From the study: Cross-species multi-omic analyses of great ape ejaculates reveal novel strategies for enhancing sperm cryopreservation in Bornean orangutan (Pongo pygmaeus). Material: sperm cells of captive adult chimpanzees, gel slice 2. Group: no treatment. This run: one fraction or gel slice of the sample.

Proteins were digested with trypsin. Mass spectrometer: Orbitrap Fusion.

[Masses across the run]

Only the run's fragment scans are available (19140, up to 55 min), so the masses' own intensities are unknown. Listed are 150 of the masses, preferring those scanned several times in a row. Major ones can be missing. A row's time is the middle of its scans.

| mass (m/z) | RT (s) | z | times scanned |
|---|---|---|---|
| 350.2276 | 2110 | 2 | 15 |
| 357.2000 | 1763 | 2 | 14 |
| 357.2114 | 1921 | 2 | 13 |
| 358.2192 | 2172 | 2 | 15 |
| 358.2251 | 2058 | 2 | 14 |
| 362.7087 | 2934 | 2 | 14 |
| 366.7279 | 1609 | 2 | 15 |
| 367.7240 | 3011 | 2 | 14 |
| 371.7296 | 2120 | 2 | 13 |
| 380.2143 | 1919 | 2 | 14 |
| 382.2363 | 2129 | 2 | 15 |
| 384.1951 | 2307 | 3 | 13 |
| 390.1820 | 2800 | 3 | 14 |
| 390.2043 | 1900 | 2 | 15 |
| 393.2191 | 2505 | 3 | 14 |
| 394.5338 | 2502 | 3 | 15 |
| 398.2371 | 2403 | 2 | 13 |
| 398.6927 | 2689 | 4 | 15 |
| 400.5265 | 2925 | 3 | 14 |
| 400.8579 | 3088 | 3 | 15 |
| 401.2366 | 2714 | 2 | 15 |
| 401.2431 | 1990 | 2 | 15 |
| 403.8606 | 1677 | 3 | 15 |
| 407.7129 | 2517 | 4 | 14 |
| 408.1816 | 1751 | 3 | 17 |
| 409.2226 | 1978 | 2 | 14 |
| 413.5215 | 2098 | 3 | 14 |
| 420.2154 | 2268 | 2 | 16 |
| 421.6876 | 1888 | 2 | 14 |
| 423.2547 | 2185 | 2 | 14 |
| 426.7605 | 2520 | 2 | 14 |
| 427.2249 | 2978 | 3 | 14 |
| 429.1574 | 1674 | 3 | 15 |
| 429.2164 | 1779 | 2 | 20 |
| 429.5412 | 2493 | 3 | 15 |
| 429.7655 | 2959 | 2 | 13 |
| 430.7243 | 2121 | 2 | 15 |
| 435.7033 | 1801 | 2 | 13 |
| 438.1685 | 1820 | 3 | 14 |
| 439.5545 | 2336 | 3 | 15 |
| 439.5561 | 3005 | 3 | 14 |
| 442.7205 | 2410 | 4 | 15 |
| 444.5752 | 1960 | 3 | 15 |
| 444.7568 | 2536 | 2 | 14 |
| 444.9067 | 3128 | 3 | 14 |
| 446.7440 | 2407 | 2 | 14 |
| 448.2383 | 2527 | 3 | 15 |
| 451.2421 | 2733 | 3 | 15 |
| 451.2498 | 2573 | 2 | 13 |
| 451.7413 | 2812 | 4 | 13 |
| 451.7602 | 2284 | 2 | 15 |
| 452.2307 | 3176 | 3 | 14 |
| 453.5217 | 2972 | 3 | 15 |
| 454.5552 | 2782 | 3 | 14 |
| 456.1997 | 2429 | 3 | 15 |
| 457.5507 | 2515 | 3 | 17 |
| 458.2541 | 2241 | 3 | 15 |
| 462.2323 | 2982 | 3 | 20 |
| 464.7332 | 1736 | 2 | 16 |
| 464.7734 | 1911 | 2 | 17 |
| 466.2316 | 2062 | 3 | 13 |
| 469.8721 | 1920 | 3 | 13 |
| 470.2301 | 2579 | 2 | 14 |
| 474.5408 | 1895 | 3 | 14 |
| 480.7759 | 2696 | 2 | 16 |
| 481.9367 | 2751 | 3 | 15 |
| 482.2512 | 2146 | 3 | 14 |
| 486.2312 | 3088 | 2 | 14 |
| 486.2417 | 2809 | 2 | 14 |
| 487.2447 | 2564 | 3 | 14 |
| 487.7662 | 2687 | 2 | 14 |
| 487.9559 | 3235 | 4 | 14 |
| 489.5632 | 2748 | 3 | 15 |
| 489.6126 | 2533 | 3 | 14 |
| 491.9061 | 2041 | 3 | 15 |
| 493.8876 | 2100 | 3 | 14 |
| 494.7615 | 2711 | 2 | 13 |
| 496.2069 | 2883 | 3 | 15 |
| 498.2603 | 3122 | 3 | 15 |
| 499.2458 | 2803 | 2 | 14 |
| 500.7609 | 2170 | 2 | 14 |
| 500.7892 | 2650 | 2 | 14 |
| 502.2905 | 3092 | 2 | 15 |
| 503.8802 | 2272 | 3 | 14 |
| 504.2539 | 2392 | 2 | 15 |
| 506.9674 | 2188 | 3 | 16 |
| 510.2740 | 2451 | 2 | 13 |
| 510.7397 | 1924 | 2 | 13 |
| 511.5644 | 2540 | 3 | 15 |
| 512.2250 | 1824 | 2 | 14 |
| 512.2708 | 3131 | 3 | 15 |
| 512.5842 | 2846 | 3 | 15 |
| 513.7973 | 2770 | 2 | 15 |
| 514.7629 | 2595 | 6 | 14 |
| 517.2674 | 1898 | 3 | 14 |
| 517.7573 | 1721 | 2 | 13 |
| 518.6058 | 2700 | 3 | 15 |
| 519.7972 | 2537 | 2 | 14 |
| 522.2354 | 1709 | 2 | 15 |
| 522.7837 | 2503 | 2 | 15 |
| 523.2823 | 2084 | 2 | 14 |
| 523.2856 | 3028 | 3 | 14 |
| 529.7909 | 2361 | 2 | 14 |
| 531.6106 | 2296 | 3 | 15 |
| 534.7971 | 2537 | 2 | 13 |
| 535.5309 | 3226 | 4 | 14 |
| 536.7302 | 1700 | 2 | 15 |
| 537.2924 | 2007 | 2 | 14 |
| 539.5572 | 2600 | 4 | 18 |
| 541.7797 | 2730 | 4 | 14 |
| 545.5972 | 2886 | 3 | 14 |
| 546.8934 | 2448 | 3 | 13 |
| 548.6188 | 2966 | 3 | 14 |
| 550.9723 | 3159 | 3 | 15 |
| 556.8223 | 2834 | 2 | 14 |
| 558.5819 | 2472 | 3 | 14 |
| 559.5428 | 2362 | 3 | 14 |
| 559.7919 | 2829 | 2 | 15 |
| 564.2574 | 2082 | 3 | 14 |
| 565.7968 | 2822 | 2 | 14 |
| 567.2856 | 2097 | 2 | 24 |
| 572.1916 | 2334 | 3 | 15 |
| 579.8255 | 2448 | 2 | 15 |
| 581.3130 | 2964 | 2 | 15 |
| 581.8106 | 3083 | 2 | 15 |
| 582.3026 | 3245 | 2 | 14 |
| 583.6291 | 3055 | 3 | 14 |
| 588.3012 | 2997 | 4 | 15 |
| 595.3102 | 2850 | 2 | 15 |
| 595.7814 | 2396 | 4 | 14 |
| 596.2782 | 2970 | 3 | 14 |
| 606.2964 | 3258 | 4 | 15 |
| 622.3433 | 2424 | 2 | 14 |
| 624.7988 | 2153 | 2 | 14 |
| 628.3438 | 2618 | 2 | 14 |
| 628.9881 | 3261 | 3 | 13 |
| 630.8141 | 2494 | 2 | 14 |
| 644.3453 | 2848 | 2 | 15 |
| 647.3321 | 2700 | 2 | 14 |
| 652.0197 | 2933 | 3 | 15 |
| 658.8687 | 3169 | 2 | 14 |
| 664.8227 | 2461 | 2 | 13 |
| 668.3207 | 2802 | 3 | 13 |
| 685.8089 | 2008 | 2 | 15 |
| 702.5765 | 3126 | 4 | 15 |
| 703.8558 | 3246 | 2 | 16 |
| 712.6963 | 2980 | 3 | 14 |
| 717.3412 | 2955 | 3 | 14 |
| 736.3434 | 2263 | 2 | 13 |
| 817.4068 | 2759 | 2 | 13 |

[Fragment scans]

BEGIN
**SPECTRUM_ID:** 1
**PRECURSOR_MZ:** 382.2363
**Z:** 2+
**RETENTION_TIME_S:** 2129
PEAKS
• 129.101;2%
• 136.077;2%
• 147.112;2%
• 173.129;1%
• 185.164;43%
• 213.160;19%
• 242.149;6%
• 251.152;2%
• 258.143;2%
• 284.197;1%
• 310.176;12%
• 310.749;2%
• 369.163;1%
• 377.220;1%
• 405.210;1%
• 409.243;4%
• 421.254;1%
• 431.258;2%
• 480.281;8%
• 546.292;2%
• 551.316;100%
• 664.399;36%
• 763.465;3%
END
Interpreted peaks: {"y1 +K": 147.112, "y2 +Y": 310.176, "y3 +V": 409.243, "y4 +A": 480.281, "y5 +A": 551.316, "y6 +L": 664.399, "b2 +VL": 213.160, "b3 +A": 284.197, "y1-H2O": 129.101, "a2": 185.164, "parent": 763.465, "int. AAV": 242.149, "int. AAVY": 405.210, "immonium Y": 136.077}
First choice: VLAAVYK - 99%
Source protein: Fructose-bisphosphate aldolase A (ALDOA, A5A6I5) (or a close relative)

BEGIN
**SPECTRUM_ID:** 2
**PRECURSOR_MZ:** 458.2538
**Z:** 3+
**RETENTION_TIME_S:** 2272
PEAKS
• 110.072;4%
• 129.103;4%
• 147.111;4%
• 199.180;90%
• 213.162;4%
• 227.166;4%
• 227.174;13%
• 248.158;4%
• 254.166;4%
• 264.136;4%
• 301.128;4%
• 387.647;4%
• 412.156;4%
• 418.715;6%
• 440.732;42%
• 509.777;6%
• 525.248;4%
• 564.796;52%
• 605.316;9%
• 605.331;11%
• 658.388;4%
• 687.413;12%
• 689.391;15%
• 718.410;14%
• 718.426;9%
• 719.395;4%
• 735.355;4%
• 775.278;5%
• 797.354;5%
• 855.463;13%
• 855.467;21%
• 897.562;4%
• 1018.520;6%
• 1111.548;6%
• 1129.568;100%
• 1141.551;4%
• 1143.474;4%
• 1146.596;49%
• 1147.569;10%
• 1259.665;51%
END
Interpreted peaks: {"y1 +K": 147.111, "y2 +T": 248.158, "y5 +TQQ": 605.331, "y6 +L": 718.410, "y7 +H": 855.467, "y8 +Y": 1018.520, "y8^2+": 509.777, "y9 +Q": 1146.596, "y10 +I": 1259.665, "b2 +LI": 227.174, "y1-H2O": 129.103, "y9-NH3": 1129.568, "y9-H2O^2+": 564.796, "b10-NH3^2+": 605.316, "a2": 199.180, "int. YH": 301.128, "immonium H": 110.072}
First choice: LIQYHLTQQTK - 99%
Source protein: AKAP4 isoform 1 (CK820_G0047716, A0A2J8JH75)

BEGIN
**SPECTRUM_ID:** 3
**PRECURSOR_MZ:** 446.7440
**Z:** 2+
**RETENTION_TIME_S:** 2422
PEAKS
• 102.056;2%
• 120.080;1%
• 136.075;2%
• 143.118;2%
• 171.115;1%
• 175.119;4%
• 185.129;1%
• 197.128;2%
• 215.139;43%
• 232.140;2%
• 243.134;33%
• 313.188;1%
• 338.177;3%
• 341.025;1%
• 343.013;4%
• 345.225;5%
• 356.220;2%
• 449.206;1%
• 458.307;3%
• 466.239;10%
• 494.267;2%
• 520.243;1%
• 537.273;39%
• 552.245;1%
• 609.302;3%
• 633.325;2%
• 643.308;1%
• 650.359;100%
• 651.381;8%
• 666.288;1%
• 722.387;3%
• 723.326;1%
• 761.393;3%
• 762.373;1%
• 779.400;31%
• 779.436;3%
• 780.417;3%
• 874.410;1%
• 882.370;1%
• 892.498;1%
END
Interpreted peaks: {"y1 +R": 175.119, "y2 +Y": 338.177, "y3 +Q": 466.239, "y4 +A": 537.273, "y5 +L": 650.359, "y6 +E": 779.400, "b2 +LE": 243.134, "b3 +L": 356.220, "y3-NH3": 449.206, "y4-NH3": 520.243, "y5-NH3": 633.325, "y6-H2O": 761.393, "y6-NH3": 762.373, "a2": 215.139, "int. LA": 185.129, "int. LAQ": 313.188, "immonium E": 102.056, "immonium Y": 136.075}
First choice: LELAQYR - 99%
Source protein: ATP synthase F(1) complex subunit alpha, mitochondrial (ATP5F1A, A5A6H5)

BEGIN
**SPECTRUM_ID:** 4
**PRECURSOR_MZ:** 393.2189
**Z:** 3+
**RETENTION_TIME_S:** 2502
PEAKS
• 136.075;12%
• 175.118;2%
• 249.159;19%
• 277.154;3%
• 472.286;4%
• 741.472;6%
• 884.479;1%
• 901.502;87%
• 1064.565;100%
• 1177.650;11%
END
Interpreted peaks: {"y1 +R": 175.118, "y4 +PSL": 472.286, "y6 +LR": 741.472, "y7 +C[Carbamidomethyl]": 901.502, "y8 +Y": 1064.565, "b2 +LY": 277.154, "y7-NH3": 884.479, "a2": 249.159, "parent": 1177.650, "immonium Y": 136.075}
First choice: LYC[Carbamidomethyl]LRPSLR - 99%
Source protein: Outer dense fiber protein 1 (ODF1, G2HE25)

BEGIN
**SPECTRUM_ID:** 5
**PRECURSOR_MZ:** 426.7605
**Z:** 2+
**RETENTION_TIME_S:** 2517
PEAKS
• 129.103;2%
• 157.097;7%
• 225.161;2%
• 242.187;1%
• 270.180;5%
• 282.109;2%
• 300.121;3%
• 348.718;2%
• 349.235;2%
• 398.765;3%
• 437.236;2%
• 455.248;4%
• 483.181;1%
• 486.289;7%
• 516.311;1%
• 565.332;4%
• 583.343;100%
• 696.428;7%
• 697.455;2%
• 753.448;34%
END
Interpreted peaks: {"y4": 486.289, "y5 +P": 583.343, "y6 +L": 696.428, "y6^2+": 348.718, "y7 +G": 753.448, "b2 +VG": 157.097, "b3 +L": 270.180, "y5-H2O": 565.332, "a2": 129.103, "a3": 242.187, "int. PPLE": 437.236}
First choice: VGLPPLEK - 99%
Source protein: Trifunctional enzyme subunit beta, mitochondrial (HADHB, Q5R1W7)

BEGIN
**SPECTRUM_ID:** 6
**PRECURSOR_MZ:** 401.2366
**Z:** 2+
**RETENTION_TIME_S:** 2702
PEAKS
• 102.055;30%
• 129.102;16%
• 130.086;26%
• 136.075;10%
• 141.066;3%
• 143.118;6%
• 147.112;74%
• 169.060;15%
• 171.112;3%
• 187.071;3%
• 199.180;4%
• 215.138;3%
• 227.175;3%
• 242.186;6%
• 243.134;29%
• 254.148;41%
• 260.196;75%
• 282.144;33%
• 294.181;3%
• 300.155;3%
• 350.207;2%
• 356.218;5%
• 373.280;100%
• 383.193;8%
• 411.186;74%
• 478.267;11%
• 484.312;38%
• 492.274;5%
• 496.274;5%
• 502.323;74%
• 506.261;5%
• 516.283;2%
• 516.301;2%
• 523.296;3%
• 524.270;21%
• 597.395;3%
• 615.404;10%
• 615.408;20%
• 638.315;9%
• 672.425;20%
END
Interpreted peaks: {"y1 +K": 147.112, "y2 +L": 260.196, "y3 +L": 373.280, "y4 +E": 502.323, "y5 +L": 615.408, "y6 +G": 672.425, "b2 +EG": 187.071, "b3 +L": 300.155, "y1-H2O": 129.102, "y1-NH3": 130.086, "y2-H2O": 242.186, "y4-H2O": 484.312, "y5-H2O": 597.395, "b2-H2O": 169.060, "b3-H2O": 282.144, "b4-H2O": 411.186, "b5-H2O": 524.270, "a1": 102.055, "int. GL-CO": 143.118, "int. GL": 171.112, "int. LL-CO": 199.180, "int. LE-CO": 215.138, "int. LL": 227.175, "int. LE": 243.134, "int. LEL": 356.218}
First choice: EGLELLK - 99%
Source protein: phosphopyruvate hydratase (ENO1, G2HFA5)

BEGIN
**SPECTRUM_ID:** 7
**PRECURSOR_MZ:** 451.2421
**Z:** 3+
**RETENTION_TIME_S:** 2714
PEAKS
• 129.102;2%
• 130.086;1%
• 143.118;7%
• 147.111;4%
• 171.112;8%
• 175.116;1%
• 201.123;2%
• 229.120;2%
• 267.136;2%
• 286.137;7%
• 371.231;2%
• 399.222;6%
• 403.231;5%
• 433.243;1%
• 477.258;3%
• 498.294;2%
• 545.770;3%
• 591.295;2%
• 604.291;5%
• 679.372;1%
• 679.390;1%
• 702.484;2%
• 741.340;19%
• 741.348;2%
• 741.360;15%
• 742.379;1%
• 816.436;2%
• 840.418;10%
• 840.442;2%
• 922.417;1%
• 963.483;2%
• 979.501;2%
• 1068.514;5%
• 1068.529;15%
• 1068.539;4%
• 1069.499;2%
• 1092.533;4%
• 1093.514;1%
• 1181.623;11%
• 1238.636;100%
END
Interpreted peaks: {"y1 +K": 147.111, "y5": 604.291, "y6 +H": 741.348, "y7 +V": 840.418, "y8^2+ +L": 477.258, "y9 +D": 1068.529, "y10 +I": 1181.623, "y11 +G": 1238.636, "b2 +IG": 171.112, "b4 +ID": 399.222, "y1-H2O": 129.102, "y1-NH3": 130.086, "a2": 143.118, "int. GID": 286.137}
First choice: IGIDLVHDNVEK - 99%
Source protein: Tektin (G2HGW3)

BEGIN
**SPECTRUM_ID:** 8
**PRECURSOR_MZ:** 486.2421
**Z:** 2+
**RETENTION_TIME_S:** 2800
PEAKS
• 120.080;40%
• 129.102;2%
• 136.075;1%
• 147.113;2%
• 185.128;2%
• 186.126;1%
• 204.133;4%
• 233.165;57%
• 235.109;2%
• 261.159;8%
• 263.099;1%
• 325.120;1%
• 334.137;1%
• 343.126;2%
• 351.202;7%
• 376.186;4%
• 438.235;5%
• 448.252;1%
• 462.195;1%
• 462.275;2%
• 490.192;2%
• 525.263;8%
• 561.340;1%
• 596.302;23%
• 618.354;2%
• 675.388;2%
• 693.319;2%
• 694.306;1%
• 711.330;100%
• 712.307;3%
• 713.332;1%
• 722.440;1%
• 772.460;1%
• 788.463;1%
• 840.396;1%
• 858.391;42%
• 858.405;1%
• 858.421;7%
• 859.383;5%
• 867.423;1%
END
Interpreted peaks: {"y1 +K": 147.113, "y2 +G": 204.133, "y3 +F": 351.202, "y4 +S": 438.235, "y5 +S": 525.263, "y6 +A": 596.302, "y7 +D": 711.330, "y8 +F": 858.405, "b2 +LF": 261.159, "b3 +D": 376.186, "y1-H2O": 129.102, "y7-H2O": 693.319, "y7-NH3": 694.306, "a2": 233.165, "int. SF": 235.109, "int. FDA": 334.137, "immonium F": 120.080}
First choice: LFDASSFGK - 99%
Source protein: ADP/ATP translocase (SLC25A31, G2HGB9)

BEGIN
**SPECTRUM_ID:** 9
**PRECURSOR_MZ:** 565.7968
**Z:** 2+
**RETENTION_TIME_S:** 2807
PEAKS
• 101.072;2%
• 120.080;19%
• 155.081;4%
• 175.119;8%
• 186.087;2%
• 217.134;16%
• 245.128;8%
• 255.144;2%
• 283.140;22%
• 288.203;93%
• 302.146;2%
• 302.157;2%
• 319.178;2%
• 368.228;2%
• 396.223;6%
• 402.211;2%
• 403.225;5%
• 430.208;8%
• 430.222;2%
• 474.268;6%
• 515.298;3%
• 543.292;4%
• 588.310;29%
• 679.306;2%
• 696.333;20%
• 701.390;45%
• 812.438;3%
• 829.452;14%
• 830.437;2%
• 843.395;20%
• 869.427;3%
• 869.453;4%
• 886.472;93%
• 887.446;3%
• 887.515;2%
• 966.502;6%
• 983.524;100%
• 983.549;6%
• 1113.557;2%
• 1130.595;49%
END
Interpreted peaks: {"y1 +R": 175.119, "y2 +L": 288.203, "y3 +D": 403.225, "y4 +A": 474.268, "y5 +N": 588.310, "y6 +L": 701.390, "y7 +Q": 829.452, "y8 +G": 886.472, "y9 +P": 983.524, "b2 +FP": 245.128, "b3 +G": 302.146, "b4 +Q": 430.208, "b5 +L": 543.292, "b8 +NAD": 843.395, "y8-NH3": 869.453, "y9-NH3": 966.502, "a2": 217.134, "a4": 402.211, "a5": 515.298, "parent": 1130.595, "int. PG": 155.081, "int. GQ": 186.087, "int. PGQ": 283.140, "int. PGQL": 396.223, "immonium Q": 101.072, "immonium F": 120.080}
First choice: FPGQLNADLR - 99%
Source protein: Tubulin beta chain (TUBB, Q7JJU6) (or a close relative)

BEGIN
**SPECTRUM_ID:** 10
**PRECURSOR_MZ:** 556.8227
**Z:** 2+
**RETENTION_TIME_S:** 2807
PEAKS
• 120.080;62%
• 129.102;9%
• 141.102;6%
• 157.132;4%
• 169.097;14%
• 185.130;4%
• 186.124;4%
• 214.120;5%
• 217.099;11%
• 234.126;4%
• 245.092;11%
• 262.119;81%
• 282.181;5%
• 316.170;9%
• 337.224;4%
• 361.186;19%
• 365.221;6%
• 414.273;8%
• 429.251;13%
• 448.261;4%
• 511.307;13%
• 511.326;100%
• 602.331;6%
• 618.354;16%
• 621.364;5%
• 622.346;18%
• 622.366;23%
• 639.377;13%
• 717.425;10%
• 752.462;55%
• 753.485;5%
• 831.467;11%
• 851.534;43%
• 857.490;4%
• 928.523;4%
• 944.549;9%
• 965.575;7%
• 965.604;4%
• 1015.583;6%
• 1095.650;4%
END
Interpreted peaks: {"y4": 414.273, "y5 +P": 511.326, "y6 +Q": 639.377, "y7 +I": 752.462, "y8 +V": 851.534, "y9 +N": 965.575, "b2 +FN": 262.119, "b3 +V": 361.186, "b5 +IQ": 602.331, "y1-H2O": 129.102, "y6-NH3": 622.366, "b2-NH3": 245.092, "a2": 234.126, "int. NV-CO": 186.124, "int. NV": 214.120, "int. PGPI": 365.221, "immonium F": 120.080}
First choice: FNVIQPGPIK - 99%
Source protein: 2,4-dienoyl-CoA reductase [(3E)-enoyl-CoA-producing], mitochondrial (DECR1, A0A2I3SQB5)

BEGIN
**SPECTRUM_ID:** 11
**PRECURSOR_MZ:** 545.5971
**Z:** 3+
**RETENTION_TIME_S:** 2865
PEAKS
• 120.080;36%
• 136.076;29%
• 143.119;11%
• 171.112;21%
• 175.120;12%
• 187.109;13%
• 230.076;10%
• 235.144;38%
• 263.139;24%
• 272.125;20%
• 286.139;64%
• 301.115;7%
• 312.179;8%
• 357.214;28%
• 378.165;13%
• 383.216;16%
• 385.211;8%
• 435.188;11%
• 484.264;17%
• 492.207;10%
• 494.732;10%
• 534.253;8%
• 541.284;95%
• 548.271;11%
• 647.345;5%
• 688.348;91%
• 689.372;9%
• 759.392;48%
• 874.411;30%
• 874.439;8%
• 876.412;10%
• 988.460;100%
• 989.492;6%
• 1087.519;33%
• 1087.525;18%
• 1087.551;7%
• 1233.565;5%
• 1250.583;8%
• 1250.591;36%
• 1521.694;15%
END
Interpreted peaks: {"y1 +R": 175.120, "y2 +H": 312.179, "y3 +A": 383.216, "y4 +T": 484.264, "y5 +G": 541.284, "y6 +F": 688.348, "y7 +A": 759.392, "y8 +D": 874.411, "y9 +N": 988.460, "y9^2+": 494.732, "y10 +V": 1087.525, "y11 +Y": 1250.591, "y14 +GDV": 1521.694, "b2 +LG": 171.112, "b3 +D": 286.139, "b4 +V": 385.211, "b5 +Y": 548.271, "b6 +V": 647.345, "b8 +ND": 876.412, "y11-NH3": 1233.565, "a2": 143.119, "a4": 357.214, "int. ND": 230.076, "int. VY-CO": 235.144, "int. VY": 263.139, "int. GDV": 272.125, "int. NDA": 301.115, "int. DVY": 378.165, "int. GDVY": 435.188, "int. YVND": 492.207, "immonium F": 120.080, "immonium Y": 136.076}
First choice: LGDVYVNDAFGTAHR - 99%
Source protein: Phosphoglycerate kinase (CK820_G0007374, A0A2J8P0U4)

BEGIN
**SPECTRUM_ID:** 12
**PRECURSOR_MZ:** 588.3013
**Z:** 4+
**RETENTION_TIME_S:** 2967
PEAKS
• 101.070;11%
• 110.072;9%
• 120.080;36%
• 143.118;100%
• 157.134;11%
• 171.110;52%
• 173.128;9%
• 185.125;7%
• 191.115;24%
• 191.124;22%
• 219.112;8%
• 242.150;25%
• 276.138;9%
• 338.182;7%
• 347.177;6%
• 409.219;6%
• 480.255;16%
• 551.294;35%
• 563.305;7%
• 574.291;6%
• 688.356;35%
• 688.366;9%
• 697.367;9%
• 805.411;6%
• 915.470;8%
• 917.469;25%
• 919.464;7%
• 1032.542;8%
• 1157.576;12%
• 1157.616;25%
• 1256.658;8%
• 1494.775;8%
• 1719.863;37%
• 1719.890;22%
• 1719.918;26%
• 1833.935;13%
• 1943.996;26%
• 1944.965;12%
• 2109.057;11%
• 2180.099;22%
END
Interpreted peaks: {"y2 +YR": 338.182, "y3 +A": 409.219, "y4 +A": 480.255, "y5 +A": 551.294, "y6 +H": 688.356, "y8 +NL": 915.470, "y10 +IE": 1157.616, "y11 +V": 1256.658, "y12^2+ +H": 697.367, "y13 +T": 1494.775, "y15 +PQ": 1719.890, "y16 +N": 1833.935, "y16^2+": 917.469, "y18 +FQ": 2109.057, "y19 +A": 2180.099, "b2 +AV": 171.110, "b3 +A": 242.150, "y12-H2O^2+": 688.366, "y17-H2O": 1943.996, "y17-NH3": 1944.965, "a2": 143.118, "int. AF": 219.112, "immonium Q": 101.070, "immonium H": 110.072, "immonium F": 120.080}
First choice: AVAFQNPQTHVIENLHAAAYR - 99%
Source protein: Cytochrome b-c1 complex subunit 2, mitochondrial (UQCRC2, G2HJF6)

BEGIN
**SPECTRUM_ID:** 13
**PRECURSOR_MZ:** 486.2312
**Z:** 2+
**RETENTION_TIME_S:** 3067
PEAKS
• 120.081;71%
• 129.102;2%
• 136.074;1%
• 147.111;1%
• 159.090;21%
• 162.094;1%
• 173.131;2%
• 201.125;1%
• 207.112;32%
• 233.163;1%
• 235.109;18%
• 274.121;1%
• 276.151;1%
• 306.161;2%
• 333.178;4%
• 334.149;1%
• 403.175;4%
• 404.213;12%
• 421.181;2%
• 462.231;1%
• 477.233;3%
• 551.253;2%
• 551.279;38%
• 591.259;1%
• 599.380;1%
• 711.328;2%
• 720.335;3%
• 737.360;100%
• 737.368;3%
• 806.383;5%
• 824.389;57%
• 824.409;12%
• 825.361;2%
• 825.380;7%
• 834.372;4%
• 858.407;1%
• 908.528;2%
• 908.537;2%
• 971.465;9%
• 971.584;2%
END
Interpreted peaks: {"y1 +K": 147.111, "y2 +E": 276.151, "y3 +G": 333.178, "y4 +A": 404.213, "y5 +F": 551.279, "y6 +W": 737.360, "y7 +S": 824.389, "b2 +FS": 235.109, "b3 +W": 421.181, "b7": 825.361, "y1-H2O": 129.102, "y6-NH3": 720.335, "y7-H2O": 806.383, "b3-H2O": 403.175, "a2": 207.112, "parent-H2O^2+": 477.233, "immonium F": 120.081, "immonium W": 159.090}
First choice: FSWFAGEK - 99%
Source protein: Glutathione S-transferase (CK820_G0043735, A0A6D2X6L8)

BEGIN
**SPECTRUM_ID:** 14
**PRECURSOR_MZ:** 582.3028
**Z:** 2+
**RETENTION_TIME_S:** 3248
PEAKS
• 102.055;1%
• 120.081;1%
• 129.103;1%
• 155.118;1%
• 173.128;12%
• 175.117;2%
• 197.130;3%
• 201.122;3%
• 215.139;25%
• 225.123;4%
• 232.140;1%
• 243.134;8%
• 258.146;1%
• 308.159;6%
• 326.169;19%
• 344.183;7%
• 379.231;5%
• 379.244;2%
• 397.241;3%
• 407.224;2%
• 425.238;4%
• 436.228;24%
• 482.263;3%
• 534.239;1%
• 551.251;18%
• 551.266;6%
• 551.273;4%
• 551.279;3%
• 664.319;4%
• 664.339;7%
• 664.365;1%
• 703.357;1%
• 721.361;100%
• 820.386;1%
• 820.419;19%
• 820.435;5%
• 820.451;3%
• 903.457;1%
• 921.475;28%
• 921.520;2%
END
Interpreted peaks: {"y1 +R": 175.117, "y2 +G": 232.140, "y4 +GF": 436.228, "y5 +N[Deamidated]": 551.251, "y6 +I": 664.339, "y7 +G": 721.361, "y8 +V": 820.435, "y9 +T": 921.475, "b2 +EL": 243.134, "b3 +T": 344.183, "y9-H2O": 903.457, "b2-H2O": 225.123, "b3-H2O": 326.169, "b4-H2O": 425.238, "b5-H2O": 482.263, "a1": 102.055, "a2": 215.139, "int. TV-CO": 173.128, "int. TV": 201.122, "int. TVG": 258.146, "immonium F": 120.081}
First choice: ELTVGIN[Deamidated]GFGR - 99%
Source protein: Glyceraldehyde-3-phosphate dehydrogenase (GAPDHS, H2QG30)

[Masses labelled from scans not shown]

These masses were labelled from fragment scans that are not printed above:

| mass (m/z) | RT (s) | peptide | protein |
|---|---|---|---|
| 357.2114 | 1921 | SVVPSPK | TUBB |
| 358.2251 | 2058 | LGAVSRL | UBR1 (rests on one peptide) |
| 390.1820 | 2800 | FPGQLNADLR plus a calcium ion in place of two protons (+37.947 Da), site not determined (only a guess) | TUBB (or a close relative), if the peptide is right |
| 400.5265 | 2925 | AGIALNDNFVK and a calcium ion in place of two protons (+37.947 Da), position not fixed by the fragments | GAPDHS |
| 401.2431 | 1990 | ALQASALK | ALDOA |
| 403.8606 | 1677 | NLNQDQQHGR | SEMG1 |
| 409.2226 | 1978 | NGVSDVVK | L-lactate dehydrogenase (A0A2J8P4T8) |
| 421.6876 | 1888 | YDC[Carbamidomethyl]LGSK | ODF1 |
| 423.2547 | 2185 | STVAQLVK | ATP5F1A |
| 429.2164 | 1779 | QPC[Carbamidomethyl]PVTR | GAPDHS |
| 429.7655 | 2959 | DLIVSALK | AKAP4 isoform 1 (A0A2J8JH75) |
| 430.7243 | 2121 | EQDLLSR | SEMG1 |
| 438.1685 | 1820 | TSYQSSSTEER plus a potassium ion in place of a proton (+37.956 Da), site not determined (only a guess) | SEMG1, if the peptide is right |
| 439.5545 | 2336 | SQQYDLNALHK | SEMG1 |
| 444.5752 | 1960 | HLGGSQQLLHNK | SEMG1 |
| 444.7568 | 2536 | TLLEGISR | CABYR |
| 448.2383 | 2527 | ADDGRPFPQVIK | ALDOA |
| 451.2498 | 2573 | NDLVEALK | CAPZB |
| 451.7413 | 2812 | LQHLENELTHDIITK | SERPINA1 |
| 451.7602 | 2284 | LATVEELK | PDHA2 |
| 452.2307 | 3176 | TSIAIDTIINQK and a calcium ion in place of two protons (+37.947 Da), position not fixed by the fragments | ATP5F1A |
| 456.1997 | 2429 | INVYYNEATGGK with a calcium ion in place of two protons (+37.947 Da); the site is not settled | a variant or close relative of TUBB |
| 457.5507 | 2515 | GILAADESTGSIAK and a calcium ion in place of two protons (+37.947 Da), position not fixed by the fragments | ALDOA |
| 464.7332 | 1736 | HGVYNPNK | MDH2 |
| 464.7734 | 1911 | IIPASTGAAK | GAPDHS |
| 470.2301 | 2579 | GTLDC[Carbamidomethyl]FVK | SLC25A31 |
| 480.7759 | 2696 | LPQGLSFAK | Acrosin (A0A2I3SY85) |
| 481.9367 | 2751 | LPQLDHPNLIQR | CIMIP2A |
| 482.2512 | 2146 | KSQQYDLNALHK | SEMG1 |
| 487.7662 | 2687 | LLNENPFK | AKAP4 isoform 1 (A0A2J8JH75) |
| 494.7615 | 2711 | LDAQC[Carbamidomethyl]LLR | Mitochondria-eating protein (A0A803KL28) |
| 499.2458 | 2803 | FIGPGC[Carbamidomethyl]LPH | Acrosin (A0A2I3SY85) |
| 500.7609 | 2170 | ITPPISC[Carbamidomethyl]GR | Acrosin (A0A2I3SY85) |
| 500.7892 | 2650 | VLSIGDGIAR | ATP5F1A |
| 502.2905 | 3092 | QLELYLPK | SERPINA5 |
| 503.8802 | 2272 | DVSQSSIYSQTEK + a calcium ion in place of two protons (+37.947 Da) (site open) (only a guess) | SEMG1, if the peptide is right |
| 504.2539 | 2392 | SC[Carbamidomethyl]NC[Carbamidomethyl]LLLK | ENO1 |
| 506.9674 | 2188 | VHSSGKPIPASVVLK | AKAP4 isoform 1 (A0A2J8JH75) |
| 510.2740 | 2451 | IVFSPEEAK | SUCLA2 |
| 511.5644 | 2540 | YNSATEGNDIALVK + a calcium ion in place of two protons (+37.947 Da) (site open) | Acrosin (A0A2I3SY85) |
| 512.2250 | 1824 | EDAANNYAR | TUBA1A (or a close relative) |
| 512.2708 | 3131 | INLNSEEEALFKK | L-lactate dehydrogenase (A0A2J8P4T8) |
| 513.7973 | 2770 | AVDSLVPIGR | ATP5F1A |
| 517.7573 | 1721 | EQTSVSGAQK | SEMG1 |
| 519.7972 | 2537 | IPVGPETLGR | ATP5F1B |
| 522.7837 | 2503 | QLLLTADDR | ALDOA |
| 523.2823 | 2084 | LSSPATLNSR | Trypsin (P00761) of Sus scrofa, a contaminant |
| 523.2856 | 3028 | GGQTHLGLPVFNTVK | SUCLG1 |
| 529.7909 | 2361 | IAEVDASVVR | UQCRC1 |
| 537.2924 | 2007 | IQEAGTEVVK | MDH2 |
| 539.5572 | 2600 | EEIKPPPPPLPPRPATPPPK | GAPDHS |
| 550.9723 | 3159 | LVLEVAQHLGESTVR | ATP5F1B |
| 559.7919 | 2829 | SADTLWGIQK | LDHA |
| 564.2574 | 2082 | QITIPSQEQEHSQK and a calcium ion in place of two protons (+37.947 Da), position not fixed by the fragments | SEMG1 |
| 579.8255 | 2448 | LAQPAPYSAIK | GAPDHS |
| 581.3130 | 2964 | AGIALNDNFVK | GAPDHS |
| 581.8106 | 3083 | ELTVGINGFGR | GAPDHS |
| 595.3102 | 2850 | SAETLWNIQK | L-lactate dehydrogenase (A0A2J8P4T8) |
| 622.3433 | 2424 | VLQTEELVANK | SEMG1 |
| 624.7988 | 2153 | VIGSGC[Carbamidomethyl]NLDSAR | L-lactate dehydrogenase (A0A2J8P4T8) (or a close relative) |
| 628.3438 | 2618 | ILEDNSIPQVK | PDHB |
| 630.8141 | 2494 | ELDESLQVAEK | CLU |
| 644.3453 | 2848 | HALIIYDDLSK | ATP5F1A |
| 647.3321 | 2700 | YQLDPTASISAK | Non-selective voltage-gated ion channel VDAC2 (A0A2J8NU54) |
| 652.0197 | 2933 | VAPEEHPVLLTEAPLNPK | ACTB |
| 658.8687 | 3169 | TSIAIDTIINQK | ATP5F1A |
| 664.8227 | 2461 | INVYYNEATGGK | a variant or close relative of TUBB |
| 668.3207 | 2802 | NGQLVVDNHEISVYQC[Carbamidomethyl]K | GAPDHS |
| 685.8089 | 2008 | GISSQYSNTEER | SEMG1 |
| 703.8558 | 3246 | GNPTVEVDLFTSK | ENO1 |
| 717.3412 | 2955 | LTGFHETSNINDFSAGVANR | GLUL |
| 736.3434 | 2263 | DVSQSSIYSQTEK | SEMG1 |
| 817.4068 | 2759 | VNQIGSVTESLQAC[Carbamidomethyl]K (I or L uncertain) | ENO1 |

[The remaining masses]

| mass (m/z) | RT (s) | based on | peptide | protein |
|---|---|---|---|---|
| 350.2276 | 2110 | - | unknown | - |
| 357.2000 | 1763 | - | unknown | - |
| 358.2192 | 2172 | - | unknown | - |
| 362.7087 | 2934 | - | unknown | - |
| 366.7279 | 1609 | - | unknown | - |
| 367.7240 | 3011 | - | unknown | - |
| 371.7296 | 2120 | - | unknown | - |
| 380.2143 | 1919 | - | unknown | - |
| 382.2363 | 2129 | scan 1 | VLAAVYK | ALDOA (or a close relative) |
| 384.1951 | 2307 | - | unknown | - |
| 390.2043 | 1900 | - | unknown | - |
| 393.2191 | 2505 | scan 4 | LYC[Carbamidomethyl]LRPSLR | ODF1 |
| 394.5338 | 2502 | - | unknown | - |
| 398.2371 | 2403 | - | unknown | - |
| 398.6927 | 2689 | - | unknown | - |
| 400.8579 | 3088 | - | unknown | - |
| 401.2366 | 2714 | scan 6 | EGLELLK | ENO1 |
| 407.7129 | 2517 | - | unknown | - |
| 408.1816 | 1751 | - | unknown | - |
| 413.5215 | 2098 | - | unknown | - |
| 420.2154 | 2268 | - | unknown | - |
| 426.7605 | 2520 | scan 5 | VGLPPLEK | HADHB |
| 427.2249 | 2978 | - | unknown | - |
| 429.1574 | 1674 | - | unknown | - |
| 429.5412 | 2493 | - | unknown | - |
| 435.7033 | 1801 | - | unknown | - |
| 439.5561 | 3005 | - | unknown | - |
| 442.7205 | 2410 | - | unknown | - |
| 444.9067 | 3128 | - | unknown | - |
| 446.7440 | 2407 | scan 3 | LELAQYR | ATP5F1A |
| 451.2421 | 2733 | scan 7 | IGIDLVHDNVEK | Tektin (G2HGW3) |
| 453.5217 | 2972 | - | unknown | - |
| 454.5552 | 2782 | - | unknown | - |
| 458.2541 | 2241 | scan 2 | LIQYHLTQQTK | AKAP4 isoform 1 (A0A2J8JH75) |
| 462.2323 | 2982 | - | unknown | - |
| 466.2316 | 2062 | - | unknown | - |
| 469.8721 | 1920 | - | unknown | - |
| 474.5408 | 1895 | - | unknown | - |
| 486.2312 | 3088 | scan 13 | FSWFAGEK | Glutathione S-transferase (A0A6D2X6L8) |
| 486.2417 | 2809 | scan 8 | LFDASSFGK | SLC25A31 |
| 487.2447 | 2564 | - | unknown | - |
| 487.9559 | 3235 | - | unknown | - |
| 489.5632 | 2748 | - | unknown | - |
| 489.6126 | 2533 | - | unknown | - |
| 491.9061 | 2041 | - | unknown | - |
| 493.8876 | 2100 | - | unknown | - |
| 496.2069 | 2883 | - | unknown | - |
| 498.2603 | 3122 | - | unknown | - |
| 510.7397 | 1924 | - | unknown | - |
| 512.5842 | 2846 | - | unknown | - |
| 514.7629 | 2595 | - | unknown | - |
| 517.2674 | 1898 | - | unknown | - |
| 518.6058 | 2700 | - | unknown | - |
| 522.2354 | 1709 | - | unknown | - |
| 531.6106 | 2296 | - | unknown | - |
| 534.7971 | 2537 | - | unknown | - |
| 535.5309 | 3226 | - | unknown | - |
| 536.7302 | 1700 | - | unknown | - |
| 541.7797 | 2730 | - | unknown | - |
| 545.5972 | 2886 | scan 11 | LGDVYVNDAFGTAHR | Phosphoglycerate kinase (A0A2J8P0U4) |
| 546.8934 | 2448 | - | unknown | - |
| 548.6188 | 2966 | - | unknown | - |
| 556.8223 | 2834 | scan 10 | FNVIQPGPIK | DECR1 |
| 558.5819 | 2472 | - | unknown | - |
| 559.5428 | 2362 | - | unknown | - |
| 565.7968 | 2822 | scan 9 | FPGQLNADLR | TUBB (or a close relative) |
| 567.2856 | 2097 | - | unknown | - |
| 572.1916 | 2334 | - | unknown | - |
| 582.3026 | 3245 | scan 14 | ELTVGIN[Deamidated]GFGR | GAPDHS |
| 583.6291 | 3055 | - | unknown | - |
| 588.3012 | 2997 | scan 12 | AVAFQNPQTHVIENLHAAAYR | UQCRC2 |
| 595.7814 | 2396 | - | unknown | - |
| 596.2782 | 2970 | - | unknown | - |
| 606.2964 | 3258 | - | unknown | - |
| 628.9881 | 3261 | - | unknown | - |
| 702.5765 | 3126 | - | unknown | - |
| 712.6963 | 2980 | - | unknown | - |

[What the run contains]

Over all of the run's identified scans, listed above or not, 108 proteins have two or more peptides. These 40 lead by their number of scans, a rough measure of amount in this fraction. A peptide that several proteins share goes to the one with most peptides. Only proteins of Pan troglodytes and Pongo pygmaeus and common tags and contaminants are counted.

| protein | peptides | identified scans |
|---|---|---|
| Semenogelin I isoform a preproprotein (SEMG1, A4K2P2) | 30 | 693 |
| Glyceraldehyde-3-phosphate dehydrogenase (GAPDHS, H2QG30) | 22 | 448 |
| AKAP4 isoform 1 (CK820_G0047716, A0A2J8JH75) | 22 | 265 |
| Tubulin beta chain (TUBB, Q7JJU6) | 16 | 247 |
| ATP synthase F(1) complex subunit alpha, mitochondrial (ATP5F1A, A5A6H5) | 16 | 208 |
| L-lactate dehydrogenase (CK820_G0005636, A0A2J8P4T8) | 15 | 175 |
| Fructose-bisphosphate aldolase A (ALDOA, A5A6I5) | 20 | 161 |
| Tubulin alpha-1A chain (TUBA1A, A5A6J1) | 10 | 161 |
| Malate dehydrogenase (MDH2, H2QUS9) | 14 | 158 |
| Acrosin (A0A2I3SY85) | 10 | 139 |
| Phosphoglycerate kinase (CK820_G0007374, A0A2J8P0U4) | 12 | 136 |
| Non-selective voltage-gated ion channel VDAC2 (CK820_G0007811, A0A2J8NU54) | 10 | 135 |
| ADP/ATP translocase (SLC25A31, G2HGB9) | 11 | 126 |
| Outer dense fiber protein 1 (ODF1, G2HE25) | 7 | 119 |
| ATP synthase subunit beta (ATP5F1B, A0A6D2WNQ5) | 7 | 109 |
| phosphopyruvate hydratase (ENO1, G2HFA5) | 10 | 104 |
| Triosephosphate isomerase (TPI1, P60175) | 10 | 102 |
| Succinyl-CoA:3-ketoacid-coenzyme A transferase (G2HGY4) | 8 | 100 |
| Clusterin (CLU, A0A6D2WXD2) | 9 | 91 |
| Outer dense fiber protein 2 (G2HJV1) | 10 | 87 |
| glycerol kinase (GK2, H2RF88) | 12 | 86 |
| Citrate synthase (CS, K7BWL5) | 9 | 84 |
| Glutamine synthetase (GLUL, H2Q0Q5) | 8 | 78 |
| L-lactate dehydrogenase A chain (LDHA, Q5R1W9) | 6 | 77 |
| Tektin (G2HGW3) | 10 | 74 |
| L-lactate dehydrogenase (LDHAL6B, H2Q9I9) | 10 | 70 |
| Pyruvate dehydrogenase E1 component subunit alpha (PDHA2, H2QPX0) | 11 | 67 |
| Mitochondrial carrier homolog 2 (MTCH2, K7CMR9) | 9 | 67 |
| Trifunctional enzyme subunit beta, mitochondrial (HADHB, Q5R1W7) | 8 | 65 |
| Glutathione S-transferase (CK820_G0043735, A0A6D2X6L8) | 8 | 64 |
| Cytosol aminopeptidase (LAP3, A0A6D2XVP4) | 10 | 63 |
| Saccharopine dehydrogenase-like oxidoreductase (SCCPDH, G2HEX1) | 6 | 56 |
| SERPINA5 isoform 1 (SERPINA5, A0A6D2Y2U2) | 7 | 55 |
| FAHD2A isoform 2 (CK820_G0053928, A0A6D2WU37) | 5 | 55 |
| Cytochrome b-c1 complex subunit 2, mitochondrial (UQCRC2, G2HJF6) | 8 | 54 |
| Non-selective voltage-gated ion channel VDAC3 (VDAC3, A0A6D2XZK0) | 6 | 52 |
| Actin, cytoplasmic 1 (ACTB, Q5R1X3) | 5 | 51 |
| acid phosphatase (CK820_G0029993, A0A2J8QIQ7) | 5 | 46 |
| Trypsin (P00761, Sus scrofa), a common contaminant | 2 | 44 |
| Acetyl-CoA acetyltransferase, mitochondrial (ACAT1, H2Q4P9) | 9 | 43 |